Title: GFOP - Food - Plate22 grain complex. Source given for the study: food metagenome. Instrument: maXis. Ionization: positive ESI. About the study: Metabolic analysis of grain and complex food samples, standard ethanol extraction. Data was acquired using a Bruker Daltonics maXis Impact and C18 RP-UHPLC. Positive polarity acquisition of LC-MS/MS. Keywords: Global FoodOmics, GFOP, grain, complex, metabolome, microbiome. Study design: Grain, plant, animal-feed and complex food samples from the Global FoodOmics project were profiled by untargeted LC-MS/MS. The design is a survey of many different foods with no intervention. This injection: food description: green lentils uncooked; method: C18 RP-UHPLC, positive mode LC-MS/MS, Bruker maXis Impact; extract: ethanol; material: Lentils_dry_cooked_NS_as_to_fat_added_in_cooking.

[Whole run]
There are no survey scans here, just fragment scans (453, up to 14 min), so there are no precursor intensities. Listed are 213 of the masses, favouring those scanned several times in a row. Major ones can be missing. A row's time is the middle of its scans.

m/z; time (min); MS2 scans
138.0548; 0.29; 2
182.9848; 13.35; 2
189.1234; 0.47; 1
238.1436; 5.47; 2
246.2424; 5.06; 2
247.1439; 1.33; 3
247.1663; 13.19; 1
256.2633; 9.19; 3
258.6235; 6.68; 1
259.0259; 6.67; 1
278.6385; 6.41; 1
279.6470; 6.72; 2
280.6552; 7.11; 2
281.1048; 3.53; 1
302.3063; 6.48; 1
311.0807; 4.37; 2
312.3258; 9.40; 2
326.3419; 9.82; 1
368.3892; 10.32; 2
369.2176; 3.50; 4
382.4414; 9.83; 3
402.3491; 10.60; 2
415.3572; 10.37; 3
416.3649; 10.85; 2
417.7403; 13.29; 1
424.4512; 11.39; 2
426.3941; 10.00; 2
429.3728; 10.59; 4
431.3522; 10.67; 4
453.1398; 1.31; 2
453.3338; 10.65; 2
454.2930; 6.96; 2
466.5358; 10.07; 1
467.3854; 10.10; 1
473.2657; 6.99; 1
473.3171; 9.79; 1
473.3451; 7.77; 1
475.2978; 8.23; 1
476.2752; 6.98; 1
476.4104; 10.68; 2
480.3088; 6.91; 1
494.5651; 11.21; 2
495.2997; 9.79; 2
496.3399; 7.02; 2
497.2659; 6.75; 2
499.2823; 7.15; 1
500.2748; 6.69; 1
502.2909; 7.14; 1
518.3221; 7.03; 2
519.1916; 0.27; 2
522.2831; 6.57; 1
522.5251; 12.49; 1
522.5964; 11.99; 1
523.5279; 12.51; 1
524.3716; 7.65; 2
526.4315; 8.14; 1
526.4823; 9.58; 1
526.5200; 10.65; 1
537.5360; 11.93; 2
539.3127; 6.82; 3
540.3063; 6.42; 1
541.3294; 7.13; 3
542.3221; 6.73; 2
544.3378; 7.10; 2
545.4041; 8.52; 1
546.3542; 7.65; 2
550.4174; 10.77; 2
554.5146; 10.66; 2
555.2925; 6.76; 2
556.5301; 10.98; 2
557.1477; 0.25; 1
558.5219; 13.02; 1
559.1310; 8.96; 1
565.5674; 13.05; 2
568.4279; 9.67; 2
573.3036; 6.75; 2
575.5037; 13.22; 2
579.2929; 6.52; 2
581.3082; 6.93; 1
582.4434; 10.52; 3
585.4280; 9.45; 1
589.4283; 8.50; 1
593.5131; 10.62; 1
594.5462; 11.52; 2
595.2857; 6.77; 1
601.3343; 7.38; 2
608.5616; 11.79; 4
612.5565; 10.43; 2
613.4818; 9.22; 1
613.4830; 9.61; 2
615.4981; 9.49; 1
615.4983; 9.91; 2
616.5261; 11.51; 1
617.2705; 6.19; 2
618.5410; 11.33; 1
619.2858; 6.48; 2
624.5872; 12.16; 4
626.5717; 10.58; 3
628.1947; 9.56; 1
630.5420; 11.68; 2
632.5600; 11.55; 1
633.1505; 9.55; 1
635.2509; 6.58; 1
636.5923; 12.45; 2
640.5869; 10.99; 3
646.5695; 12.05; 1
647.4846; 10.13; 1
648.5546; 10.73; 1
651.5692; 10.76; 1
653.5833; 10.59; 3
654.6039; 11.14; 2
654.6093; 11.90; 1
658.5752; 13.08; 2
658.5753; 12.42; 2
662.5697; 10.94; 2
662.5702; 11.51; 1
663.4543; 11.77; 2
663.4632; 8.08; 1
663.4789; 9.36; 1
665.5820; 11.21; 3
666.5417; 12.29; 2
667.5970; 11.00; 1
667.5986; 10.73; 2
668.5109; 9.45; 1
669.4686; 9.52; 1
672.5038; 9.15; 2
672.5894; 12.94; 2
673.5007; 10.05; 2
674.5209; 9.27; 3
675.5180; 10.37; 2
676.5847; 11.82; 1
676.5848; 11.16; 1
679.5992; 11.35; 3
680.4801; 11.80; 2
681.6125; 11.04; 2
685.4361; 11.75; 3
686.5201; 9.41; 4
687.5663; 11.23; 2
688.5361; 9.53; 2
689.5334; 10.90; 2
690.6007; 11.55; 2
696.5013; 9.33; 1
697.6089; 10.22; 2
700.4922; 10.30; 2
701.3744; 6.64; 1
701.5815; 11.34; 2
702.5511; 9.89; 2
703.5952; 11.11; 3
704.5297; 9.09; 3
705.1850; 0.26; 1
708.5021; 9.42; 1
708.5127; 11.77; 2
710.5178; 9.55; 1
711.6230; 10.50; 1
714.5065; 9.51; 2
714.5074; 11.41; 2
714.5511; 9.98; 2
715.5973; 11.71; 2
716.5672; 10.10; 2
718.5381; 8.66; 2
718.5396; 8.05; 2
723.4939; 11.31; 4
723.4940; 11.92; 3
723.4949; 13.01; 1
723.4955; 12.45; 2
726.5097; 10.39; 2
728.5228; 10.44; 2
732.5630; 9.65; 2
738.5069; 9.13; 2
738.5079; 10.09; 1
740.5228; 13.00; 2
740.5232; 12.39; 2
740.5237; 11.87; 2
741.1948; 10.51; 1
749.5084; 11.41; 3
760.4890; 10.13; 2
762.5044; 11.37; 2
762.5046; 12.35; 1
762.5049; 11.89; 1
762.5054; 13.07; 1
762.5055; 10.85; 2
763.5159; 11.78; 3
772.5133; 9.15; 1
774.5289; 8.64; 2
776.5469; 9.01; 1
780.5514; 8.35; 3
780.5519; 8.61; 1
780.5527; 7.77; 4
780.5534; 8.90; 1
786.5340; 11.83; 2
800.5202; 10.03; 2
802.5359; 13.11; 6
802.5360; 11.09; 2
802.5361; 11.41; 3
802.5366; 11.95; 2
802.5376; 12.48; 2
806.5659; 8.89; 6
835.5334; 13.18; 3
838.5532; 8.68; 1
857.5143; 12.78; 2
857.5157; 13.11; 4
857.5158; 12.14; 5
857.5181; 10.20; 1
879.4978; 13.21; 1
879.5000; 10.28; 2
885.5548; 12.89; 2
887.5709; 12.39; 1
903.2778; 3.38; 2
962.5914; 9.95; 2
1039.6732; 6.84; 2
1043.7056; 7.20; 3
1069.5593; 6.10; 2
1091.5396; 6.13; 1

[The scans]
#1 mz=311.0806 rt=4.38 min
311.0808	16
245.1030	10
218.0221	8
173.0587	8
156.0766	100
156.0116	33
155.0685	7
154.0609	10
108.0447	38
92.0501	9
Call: [M+H]+ of C12H14N4O4S, probably Sulfadimethoxine, COc1cc(NS(=O)(=O)c2ccc(N)cc2)nc(OC)n1. (p = 0.79).
Possible structures for C12H14N4O4S [M+H]+ (probability):
Sulfadimethoxine, COc1cc(NS(=O)(=O)c2ccc(N)cc2)nc(OC)n1: 79%
sulphamoprine, COc1cc(OC)nc(NS(=O)(=O)c2ccc(N)cc2)n1: 9%
Sulfadoxine, COc1ncnc(NS(=O)(=O)c2ccc(N)cc2)c1OC: 5%
something else: 7%
Peak assignments:
311.0808 C12H15N4O4S+ precursor
245.1030 C12H13N4O2+
218.0221 C6H8N3O4S+
156.0766 C6H10N3O2+
156.0116 C6H6NO2S+
154.0609 C6H8N3O2+
108.0447 C6H6NO+
92.0501 C6H6N+

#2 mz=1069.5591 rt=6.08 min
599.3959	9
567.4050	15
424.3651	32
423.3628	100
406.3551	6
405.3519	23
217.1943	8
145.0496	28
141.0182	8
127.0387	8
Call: [M+H]+ of C54H84O21; probably Soyasaponin bg, CC1=C(O)C(=O)CC(OC2CC(C)(C)CC3C4=CCC5C6(C)CCC(OC7OC(C(=O)O)C(O)C(O)C7OC7OC(CO)C(O)C(O)C7OC7OC(C)C(O)C(O)C7O)C(C)(CO)C6CCC5(C)C4(C)CCC23C)O1 or a near isomer. (p = 0.72).
Peak assignments:
599.3959 C36H55O7+
423.3628 C30H47O+
405.3519 C30H45+
217.1943 C16H25+
145.0496 C6H9O4+
141.0182 C6H5O4+
127.0387 C6H7O3+

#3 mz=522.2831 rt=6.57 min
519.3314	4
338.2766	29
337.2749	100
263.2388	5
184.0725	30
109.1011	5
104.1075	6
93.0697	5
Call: A weak lead: LPS 18:2, C24H44NO9P, [M+H]+. (p = 0.57).
Peak assignments:
337.2749 C21H37O3+
184.0725 C5H15NO4P+
109.1011 C8H13+
104.1075 C5H14NO+
93.0697 C7H9+

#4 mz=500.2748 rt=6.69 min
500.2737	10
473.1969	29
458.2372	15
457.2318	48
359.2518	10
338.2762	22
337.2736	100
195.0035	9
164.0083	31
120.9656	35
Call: Lipid LPE 18:2 (C23H44NO7P, [M+Na]+); chains and positions are not fixed. (p = 0.90).
Peak assignments:
500.2737 C23H44NNaO7P+ precursor
457.2318 C21H39NaO7P+
337.2736 C21H37O3+
195.0035 C3H9NaO6P+
164.0083 C2H8NNaO4P+

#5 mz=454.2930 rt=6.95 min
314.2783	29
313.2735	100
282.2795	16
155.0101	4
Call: LPE 16:0, C21H44NO7P, [M+H]+; lysophosphatidylethanolamine by its class-specific fragments. The spectrum gives chain length, not branching or attachment site.
Peak assignments:
313.2735 C19H37O3+
282.2795 C18H36NO+
155.0101 C3H8O5P+

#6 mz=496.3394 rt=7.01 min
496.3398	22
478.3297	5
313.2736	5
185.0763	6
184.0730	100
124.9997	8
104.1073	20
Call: Fragments are those of a lysophosphatidylcholine. Mass fits LPC 16:0, C24H50NO7P, as [M+H]+.
Peak assignments:
496.3398 C24H51NO7P+ precursor
478.3297 C24H49NO6P+
313.2736 C19H37O3+
184.0730 C5H15NO4P+
124.9997 C2H6O4P+
104.1073 C5H14NO+

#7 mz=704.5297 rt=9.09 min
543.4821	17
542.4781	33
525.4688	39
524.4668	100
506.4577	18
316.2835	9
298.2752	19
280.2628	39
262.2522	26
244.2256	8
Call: A weak lead: HexCer 32:1;O4, C38H73NO10, [M+H]+. (p = 0.67).
Peak assignments:
542.4781 C32H64NO5+
524.4668 C32H62NO4+
506.4577 C32H60NO3+
316.2835 C18H38NO3+
298.2752 C18H36NO2+
280.2628 C18H34NO+
262.2522 C18H32N+

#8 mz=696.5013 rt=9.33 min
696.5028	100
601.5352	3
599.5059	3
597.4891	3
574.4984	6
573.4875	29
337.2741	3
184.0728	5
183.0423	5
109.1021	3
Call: Lipid HexCer 31:1;O3 (C37H71NO9, [M+Na]+); chains and positions are not fixed. This ion alone may not settle the call. (p = 0.92).
Peak assignments:
696.5028 C37H71NNaO9+ precursor
573.4875 C35H66NaO4+
337.2741 C21H37O3+
109.1021 C8H13+

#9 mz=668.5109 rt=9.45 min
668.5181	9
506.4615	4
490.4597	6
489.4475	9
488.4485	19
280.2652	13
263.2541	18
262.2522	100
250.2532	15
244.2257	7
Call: A weak lead: HexCer 32:3;O2, C38H69NO8, [M+H]+. (p = 0.61).
Peak assignments:
668.5181 C38H70NO8+ precursor
490.4597 C32H60NO2+
489.4475 C36H57+
488.4485 C32H58NO2+
280.2652 C18H34NO+
262.2522 C18H32N+
250.2532 C17H32N+

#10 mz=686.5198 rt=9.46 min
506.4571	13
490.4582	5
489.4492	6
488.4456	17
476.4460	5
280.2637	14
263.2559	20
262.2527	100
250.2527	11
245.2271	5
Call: A weak lead: HexCer 32:2;O3, C38H71NO9, [M+H]+. (p = 0.62).
Peak assignments:
506.4571 C32H60NO3+
488.4456 C32H58NO2+
476.4460 C31H58NO2+
280.2637 C18H34NO+
262.2527 C18H32N+
250.2527 C17H32N+
245.2271 C18H29+

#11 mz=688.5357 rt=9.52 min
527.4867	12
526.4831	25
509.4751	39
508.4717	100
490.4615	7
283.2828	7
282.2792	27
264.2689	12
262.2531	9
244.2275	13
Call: A weak lead: HexCer 32:1;O3, C38H73NO9, [M+H]+. (p = 0.55).
Peak assignments:
526.4831 C32H64NO4+
508.4717 C32H62NO3+
490.4615 C32H60NO2+
282.2792 C18H36NO+
264.2689 C18H34N+
262.2531 C18H32N+
244.2275 C14H30NO2+

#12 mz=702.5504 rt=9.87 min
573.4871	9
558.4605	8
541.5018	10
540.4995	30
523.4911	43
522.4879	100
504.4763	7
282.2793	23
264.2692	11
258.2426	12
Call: A weak lead: HexCer 33:1;O3, C39H75NO9, [M+H]+. (p = 0.57).
Peak assignments:
573.4871 C37H65O4+
540.4995 C33H66NO4+
522.4879 C33H64NO3+
504.4763 C33H62NO2+
282.2793 C18H36NO+
264.2692 C18H34N+
258.2426 C15H32NO2+

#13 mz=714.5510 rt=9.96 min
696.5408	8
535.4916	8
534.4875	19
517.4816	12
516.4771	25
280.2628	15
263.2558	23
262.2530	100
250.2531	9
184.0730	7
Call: A weak lead: HexCer 34:2;O3, C40H75NO9, [M+H]+. (p = 0.53).
Peak assignments:
696.5408 C40H74NO8+
534.4875 C34H64NO3+
516.4771 C34H62NO2+
280.2628 C18H34NO+
262.2530 C18H32N+
250.2531 C17H32N+

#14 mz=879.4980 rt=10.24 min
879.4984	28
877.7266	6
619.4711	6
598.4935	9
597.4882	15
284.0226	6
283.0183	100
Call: Lipid PI 36:5 (C45H77O13P, [M+Na]+); chains and positions are not fixed. (p = 0.95).
Peak assignments:
879.4984 C45H77NaO13P+ precursor
283.0183 C6H13NaO9P+

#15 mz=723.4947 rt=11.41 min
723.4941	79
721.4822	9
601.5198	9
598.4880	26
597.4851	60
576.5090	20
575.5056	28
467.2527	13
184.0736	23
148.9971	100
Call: [M+Na]+ of C39H73O8P; a weak lead is CCCCCC=CCC=CCCCCCCCC(=O)OCC(COP(=O)(O)OCC)OC(=O)CCCCCCCCCCCCCCC or something close to it. (p = 0.53). Class: Glycerophospholipids.
Peak assignments:
723.4941 C39H73NaO8P+ precursor
601.5198 C37H70NaO4+
575.5056 C37H67O4+
467.2527 C23H41NaO6P+
148.9971 C2H7NaO4P+

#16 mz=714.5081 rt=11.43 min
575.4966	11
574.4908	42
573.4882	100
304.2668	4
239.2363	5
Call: Level 3: PE 34:3 | C39H72NO8P | [M+H]+. Sum composition; the individual chains are not resolved.
Peak assignments:
573.4882 C37H65O4+
239.2363 C16H31O+

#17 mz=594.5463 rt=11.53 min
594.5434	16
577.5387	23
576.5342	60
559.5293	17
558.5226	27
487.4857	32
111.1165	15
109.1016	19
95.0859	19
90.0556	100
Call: A weak lead: FA 34:1;O amide of beta-alanine, C37H71NO4, [M+H]+. (p = 0.51).
Peak assignments:
594.5434 C37H72NO4+ precursor
576.5342 C37H70NO3+
558.5226 C37H68NO2+
487.4857 C34H63O+
111.1165 C8H15+
109.1016 C8H13+
95.0859 C7H11+
90.0556 C3H8NO2+

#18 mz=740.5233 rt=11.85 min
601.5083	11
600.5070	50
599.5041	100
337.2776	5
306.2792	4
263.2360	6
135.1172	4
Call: Level 3: PE 36:4 | C41H74NO8P | [M+H]+. Sum composition; the individual chains are not resolved.
Peak assignments:
599.5041 C39H67O4+
306.2792 C20H36NO+
263.2360 C18H31O+
135.1172 C10H15+

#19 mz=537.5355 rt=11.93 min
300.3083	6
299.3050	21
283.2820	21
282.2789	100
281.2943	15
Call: [M+H]+ of C34H68N2O2; a weak lead is N-[2-(hexadecanoylamino)ethyl]hexadecanamide, CCCCCCCCCCCCCCCC(=O)NCCNC(=O)CCCCCCCCCCCCCCC or something close to it. (p = 0.68).
Peak assignments:
299.3050 C18H39N2O+
282.2789 C18H36NO+
281.2943 C18H37N2+

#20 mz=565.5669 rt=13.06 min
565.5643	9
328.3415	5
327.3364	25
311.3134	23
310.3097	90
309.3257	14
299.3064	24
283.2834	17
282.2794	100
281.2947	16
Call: [M+H]+ of C36H72N2O2; probably N-[2-(hexadecanoylamino)ethyl]octadecanamide, CCCCCCCCCCCCCCCCCC(=O)NCCNC(=O)CCCCCCCCCCCCCCC or a near isomer. (p = 0.73).
Peak assignments:
565.5643 C36H73N2O2+ precursor
327.3364 C20H43N2O+
310.3097 C20H40NO+
309.3257 C20H41N2+
299.3064 C18H39N2O+
282.2794 C18H36NO+
281.2947 C18H37N2+

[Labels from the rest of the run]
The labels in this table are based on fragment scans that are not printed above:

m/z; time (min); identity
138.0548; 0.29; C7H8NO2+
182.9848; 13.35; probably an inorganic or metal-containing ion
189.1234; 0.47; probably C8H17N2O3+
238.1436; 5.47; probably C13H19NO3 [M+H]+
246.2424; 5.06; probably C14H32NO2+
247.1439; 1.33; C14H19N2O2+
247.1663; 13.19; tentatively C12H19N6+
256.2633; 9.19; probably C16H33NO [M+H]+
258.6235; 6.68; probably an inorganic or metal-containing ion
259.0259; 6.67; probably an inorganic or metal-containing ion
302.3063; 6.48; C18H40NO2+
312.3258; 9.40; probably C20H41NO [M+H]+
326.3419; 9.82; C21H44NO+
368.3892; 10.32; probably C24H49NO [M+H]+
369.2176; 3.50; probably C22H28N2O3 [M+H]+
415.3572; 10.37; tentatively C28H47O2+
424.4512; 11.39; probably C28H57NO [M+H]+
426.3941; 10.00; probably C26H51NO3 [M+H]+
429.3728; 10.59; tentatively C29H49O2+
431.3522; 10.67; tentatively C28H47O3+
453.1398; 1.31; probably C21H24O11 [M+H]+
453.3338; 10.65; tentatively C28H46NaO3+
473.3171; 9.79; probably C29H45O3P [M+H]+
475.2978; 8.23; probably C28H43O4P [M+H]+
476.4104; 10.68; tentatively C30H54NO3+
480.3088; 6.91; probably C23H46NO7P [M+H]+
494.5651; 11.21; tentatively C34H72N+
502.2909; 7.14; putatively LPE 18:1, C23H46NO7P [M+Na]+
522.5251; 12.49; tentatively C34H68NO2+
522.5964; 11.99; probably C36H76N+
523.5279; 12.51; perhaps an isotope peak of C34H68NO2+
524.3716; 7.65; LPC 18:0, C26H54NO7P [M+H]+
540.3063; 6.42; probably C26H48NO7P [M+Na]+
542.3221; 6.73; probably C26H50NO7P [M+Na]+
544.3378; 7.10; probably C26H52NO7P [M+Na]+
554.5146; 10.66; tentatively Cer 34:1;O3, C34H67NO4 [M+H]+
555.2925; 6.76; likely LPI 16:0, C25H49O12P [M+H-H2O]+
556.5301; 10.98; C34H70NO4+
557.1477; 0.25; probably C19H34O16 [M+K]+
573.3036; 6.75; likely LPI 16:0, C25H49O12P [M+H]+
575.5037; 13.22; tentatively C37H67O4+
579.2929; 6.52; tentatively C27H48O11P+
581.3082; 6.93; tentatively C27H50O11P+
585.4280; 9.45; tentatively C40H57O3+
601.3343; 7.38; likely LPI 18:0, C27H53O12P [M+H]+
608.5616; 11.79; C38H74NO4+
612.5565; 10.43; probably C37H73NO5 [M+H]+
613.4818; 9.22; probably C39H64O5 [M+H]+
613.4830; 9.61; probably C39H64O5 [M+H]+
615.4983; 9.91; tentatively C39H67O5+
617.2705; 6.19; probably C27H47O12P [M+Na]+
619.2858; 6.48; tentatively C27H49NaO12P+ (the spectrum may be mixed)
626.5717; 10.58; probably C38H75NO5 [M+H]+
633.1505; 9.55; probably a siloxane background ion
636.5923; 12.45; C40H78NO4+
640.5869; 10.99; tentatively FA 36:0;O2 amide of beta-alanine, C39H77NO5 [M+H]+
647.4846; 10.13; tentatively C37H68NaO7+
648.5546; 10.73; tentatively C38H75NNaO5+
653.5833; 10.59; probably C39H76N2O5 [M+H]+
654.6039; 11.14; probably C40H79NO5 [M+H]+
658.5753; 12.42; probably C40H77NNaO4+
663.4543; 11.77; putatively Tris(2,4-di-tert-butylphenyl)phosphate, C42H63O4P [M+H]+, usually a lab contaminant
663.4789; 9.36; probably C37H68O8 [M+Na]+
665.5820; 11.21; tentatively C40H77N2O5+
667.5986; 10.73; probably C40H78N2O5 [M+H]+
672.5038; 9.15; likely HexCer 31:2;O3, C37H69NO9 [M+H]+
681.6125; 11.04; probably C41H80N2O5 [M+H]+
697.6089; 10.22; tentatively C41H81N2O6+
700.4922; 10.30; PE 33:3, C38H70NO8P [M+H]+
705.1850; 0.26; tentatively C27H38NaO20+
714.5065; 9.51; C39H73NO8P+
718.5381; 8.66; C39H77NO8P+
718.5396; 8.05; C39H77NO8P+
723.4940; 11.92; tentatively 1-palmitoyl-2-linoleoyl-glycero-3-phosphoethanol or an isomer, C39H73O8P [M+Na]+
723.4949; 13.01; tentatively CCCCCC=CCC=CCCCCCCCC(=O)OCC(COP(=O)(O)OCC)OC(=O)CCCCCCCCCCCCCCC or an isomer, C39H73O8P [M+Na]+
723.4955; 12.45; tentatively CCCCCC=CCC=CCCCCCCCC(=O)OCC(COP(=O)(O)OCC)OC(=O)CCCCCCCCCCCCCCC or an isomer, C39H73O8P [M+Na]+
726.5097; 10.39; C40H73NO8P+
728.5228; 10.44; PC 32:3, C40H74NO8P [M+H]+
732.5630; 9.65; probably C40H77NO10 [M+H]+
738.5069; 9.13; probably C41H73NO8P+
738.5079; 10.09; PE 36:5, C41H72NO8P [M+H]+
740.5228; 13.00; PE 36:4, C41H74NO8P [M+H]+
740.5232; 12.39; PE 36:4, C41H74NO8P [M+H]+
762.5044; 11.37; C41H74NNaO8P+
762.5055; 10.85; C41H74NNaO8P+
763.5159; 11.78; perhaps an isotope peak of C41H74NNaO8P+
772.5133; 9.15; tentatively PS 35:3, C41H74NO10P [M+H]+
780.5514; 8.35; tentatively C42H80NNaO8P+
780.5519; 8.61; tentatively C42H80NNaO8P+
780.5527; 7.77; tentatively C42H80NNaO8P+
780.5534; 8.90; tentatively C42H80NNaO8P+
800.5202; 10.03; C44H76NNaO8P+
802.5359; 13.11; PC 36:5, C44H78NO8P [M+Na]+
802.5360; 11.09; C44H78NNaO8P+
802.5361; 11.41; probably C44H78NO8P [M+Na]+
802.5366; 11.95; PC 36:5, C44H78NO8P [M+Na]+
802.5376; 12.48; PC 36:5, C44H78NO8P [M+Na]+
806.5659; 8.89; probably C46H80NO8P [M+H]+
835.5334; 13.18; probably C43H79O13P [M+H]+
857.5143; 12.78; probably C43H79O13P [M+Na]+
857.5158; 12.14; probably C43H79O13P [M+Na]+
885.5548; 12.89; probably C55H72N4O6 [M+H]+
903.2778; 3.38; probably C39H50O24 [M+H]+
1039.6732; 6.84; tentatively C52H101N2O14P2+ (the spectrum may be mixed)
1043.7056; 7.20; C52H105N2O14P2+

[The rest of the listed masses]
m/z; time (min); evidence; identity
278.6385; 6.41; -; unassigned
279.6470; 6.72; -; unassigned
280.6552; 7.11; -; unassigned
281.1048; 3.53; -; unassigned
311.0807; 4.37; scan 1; likely Sulfadimethoxine, C12H14N4O4S [M+H]+, often an added standard
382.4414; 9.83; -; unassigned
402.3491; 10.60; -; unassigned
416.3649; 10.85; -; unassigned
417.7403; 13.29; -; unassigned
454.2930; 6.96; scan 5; LPE 16:0, C21H44NO7P [M+H]+
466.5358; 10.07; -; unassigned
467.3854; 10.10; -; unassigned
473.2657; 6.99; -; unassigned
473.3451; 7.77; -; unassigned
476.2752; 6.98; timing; probably [M+Na]+ of the molecule that gives 454.2930 (LPE 16:0)
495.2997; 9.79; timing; probably [M+Na]+ of the molecule that gives 473.3171 (C29H45O3P)
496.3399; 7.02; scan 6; LPC 16:0, C24H50NO7P [M+H]+
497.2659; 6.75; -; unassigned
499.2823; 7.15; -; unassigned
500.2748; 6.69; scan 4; LPE 18:2, C23H44NO7P [M+Na]+
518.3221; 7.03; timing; probably [M+Na]+ of the molecule that gives 496.3399 (LPC 16:0)
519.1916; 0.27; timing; probably [M+H]+ of the molecule that gives 557.1477 (C19H34O16)
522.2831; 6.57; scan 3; tentatively LPS 18:2, C24H44NO9P [M+H]+
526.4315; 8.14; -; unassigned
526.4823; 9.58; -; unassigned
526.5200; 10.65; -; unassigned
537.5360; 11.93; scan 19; tentatively N-[2-(hexadecanoylamino)ethyl]hexadecanamide or an isomer, C34H68N2O2 [M+H]+, usually a lab contaminant
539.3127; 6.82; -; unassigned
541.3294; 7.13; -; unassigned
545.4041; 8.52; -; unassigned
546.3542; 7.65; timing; probably [M+Na]+ of the molecule that gives 524.3716 (LPC 18:0)
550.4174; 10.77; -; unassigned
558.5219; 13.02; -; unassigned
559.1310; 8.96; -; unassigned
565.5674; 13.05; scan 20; likely N-[2-(hexadecanoylamino)ethyl]octadecanamide or an isomer, C36H72N2O2 [M+H]+, usually a lab contaminant
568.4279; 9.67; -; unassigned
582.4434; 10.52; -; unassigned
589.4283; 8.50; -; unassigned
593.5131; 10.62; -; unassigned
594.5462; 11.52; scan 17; tentatively FA 34:1;O amide of beta-alanine, C37H71NO4 [M+H]+
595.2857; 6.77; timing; probably [M+Na]+ of the molecule that gives 573.3036 (likely LPI 16:0)
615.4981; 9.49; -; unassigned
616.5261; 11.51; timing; probably [M+Na]+ of the molecule that gives 594.5462 (tentatively FA 34:1;O amide of beta-alanine)
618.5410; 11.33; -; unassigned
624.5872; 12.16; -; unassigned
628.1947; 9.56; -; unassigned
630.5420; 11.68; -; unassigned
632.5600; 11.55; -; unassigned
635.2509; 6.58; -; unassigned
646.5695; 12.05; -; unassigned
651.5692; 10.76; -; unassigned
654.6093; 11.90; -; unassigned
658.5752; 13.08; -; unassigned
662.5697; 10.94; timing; probably [M+Na]+ of the molecule that gives 640.5869 (tentatively FA 36:0;O2 amide of beta-alanine)
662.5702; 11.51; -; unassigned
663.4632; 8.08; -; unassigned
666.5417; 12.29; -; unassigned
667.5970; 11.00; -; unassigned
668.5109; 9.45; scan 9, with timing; tentatively HexCer 32:3;O2, C38H69NO8 [M+H]+, though it may just be [M+H-H2O]+ of the molecule that gives 686.5201 (tentatively HexCer 32:2;O3)
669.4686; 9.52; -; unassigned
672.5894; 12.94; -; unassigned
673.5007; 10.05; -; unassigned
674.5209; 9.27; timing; probably [M+H]+ of the molecule that gives 696.5013 (likely HexCer 31:1;O3)
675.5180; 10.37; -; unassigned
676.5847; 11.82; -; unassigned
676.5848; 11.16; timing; probably [M+Na]+ of the molecule that gives 654.6039 (C40H79NO5)
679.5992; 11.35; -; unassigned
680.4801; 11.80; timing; probably [M+NH4]+ of the molecule that gives 663.4543 (putatively Tris(2,4-di-tert-butylphenyl)phosphate), usually a lab contaminant
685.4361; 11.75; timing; probably [M+Na]+ of the molecule that gives 663.4543 (putatively Tris(2,4-di-tert-butylphenyl)phosphate), usually a lab contaminant
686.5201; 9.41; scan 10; tentatively HexCer 32:2;O3, C38H71NO9 [M+H]+
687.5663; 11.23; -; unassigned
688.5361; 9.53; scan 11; tentatively HexCer 32:1;O3, C38H73NO9 [M+H]+
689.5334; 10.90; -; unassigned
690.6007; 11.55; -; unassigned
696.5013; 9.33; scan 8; likely HexCer 31:1;O3, C37H71NO9 [M+Na]+
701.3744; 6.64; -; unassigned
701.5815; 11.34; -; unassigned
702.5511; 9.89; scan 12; tentatively HexCer 33:1;O3, C39H75NO9 [M+H]+
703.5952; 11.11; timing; probably [M+Na]+ of the molecule that gives 681.6125 (C41H80N2O5)
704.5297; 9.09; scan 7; tentatively HexCer 32:1;O4, C38H73NO10 [M+H]+
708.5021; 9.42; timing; probably [M+Na]+ of the molecule that gives 686.5201 (tentatively HexCer 32:2;O3)
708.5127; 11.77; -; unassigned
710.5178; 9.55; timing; probably [M+Na]+ of the molecule that gives 688.5361 (tentatively HexCer 32:1;O3)
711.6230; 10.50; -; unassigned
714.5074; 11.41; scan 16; PE 34:3, C39H72NO8P [M+H]+
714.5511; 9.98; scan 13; tentatively HexCer 34:2;O3, C40H75NO9 [M+H]+
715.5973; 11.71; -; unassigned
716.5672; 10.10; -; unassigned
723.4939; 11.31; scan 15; tentatively CCCCCC=CCC=CCCCCCCCC(=O)OCC(COP(=O)(O)OCC)OC(=O)CCCCCCCCCCCCCCC or an isomer, C39H73O8P [M+Na]+
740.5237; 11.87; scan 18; PE 36:4, C41H74NO8P [M+H]+
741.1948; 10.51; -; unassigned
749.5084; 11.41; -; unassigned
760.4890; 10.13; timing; probably [M+Na]+ of the molecule that gives 738.5079 (PE 36:5)
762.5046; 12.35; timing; probably [M+Na]+ of the molecule that gives 740.5232 (PE 36:4)
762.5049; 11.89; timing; probably [M+Na]+ of the molecule that gives 740.5237 (PE 36:4)
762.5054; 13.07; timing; probably [M+Na]+ of the molecule that gives 740.5228 (PE 36:4)
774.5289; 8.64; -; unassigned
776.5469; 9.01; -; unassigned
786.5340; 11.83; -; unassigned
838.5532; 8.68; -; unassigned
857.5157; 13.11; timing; probably [M+Na]+ of the molecule that gives 835.5334 (C43H79O13P)
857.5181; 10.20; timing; probably [M+H]+ of the molecule that gives 879.5000 (PI 36:5)
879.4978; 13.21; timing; probably [M+2Na-H]+ of the molecule that gives 835.5334 (C43H79O13P)
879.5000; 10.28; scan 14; PI 36:5, C45H77O13P [M+Na]+
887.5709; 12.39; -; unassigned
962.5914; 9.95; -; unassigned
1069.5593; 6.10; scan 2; likely Soyasaponin bg or an isomer, C54H84O21 [M+H]+
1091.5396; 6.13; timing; probably [M+Na]+ of the molecule that gives 1069.5593 (likely Soyasaponin bg or an isomer)

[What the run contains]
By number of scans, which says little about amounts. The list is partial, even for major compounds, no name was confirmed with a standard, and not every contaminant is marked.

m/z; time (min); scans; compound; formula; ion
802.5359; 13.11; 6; PC 36:5; C44H78NO8P; [M+Na]+
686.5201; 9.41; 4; tentatively HexCer 32:2;O3; C38H71NO9; [M+H]+
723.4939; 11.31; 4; tentatively CCCCCC=CCC=CCCCCCCCC(=O)OCC(COP(=O)(O)OCC)OC(=O)CCCCCCCCCCCCCCC or an isomer; C39H73O8P; [M+Na]+
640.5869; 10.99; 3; tentatively FA 36:0;O2 amide of beta-alanine; C39H77NO5; [M+H]+
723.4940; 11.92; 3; tentatively 1-palmitoyl-2-linoleoyl-glycero-3-phosphoethanol or an isomer; C39H73O8P; [M+Na]+
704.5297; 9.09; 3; tentatively HexCer 32:1;O4; C38H73NO10; [M+H]+
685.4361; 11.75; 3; putatively Tris(2,4-di-tert-butylphenyl)phosphate, usually a lab contaminant; C42H63O4P; probably [M+Na]+
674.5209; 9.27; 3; likely HexCer 31:1;O3; C37H71NO9; probably [M+H]+
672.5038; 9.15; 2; likely HexCer 31:2;O3; C37H69NO9; [M+H]+
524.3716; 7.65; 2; LPC 18:0; C26H54NO7P; [M+H]+
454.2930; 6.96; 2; LPE 16:0; C21H44NO7P; [M+H]+
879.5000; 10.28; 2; PI 36:5; C45H77O13P; [M+Na]+
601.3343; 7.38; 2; likely LPI 18:0; C27H53O12P; [M+H]+
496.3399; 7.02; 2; LPC 16:0; C24H50NO7P; [M+H]+
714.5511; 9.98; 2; tentatively HexCer 34:2;O3; C40H75NO9; [M+H]+
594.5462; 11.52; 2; tentatively FA 34:1;O amide of beta-alanine; C37H71NO4; [M+H]+
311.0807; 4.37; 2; likely Sulfadimethoxine, often an added standard; C12H14N4O4S; [M+H]+
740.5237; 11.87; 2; PE 36:4; C41H74NO8P; [M+H]+
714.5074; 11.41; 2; PE 34:3; C39H72NO8P; [M+H]+
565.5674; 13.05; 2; likely N-[2-(hexadecanoylamino)ethyl]octadecanamide or an isomer, usually a lab contaminant; C36H72N2O2; [M+H]+
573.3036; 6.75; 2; likely LPI 16:0; C25H49O12P; [M+H]+
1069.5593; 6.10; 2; likely Soyasaponin bg or an isomer; C54H84O21; [M+H]+
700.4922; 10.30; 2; PE 33:3; C38H70NO8P; [M+H]+
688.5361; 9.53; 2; tentatively HexCer 32:1;O3; C38H73NO9; [M+H]+
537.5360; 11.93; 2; tentatively N-[2-(hexadecanoylamino)ethyl]hexadecanamide or an isomer, usually a lab contaminant; C34H68N2O2; [M+H]+
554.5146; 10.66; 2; tentatively Cer 34:1;O3; C34H67NO4; [M+H]+
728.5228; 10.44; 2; PC 32:3; C40H74NO8P; [M+H]+
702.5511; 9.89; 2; tentatively HexCer 33:1;O3; C39H75NO9; [M+H]+
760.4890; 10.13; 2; PE 36:5; C41H72NO8P; probably [M+Na]+
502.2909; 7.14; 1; putatively LPE 18:1; C23H46NO7P; [M+Na]+
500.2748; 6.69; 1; LPE 18:2; C23H44NO7P; [M+Na]+
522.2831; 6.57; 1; tentatively LPS 18:2; C24H44NO9P; [M+H]+
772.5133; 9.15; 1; tentatively PS 35:3; C41H74NO10P; [M+H]+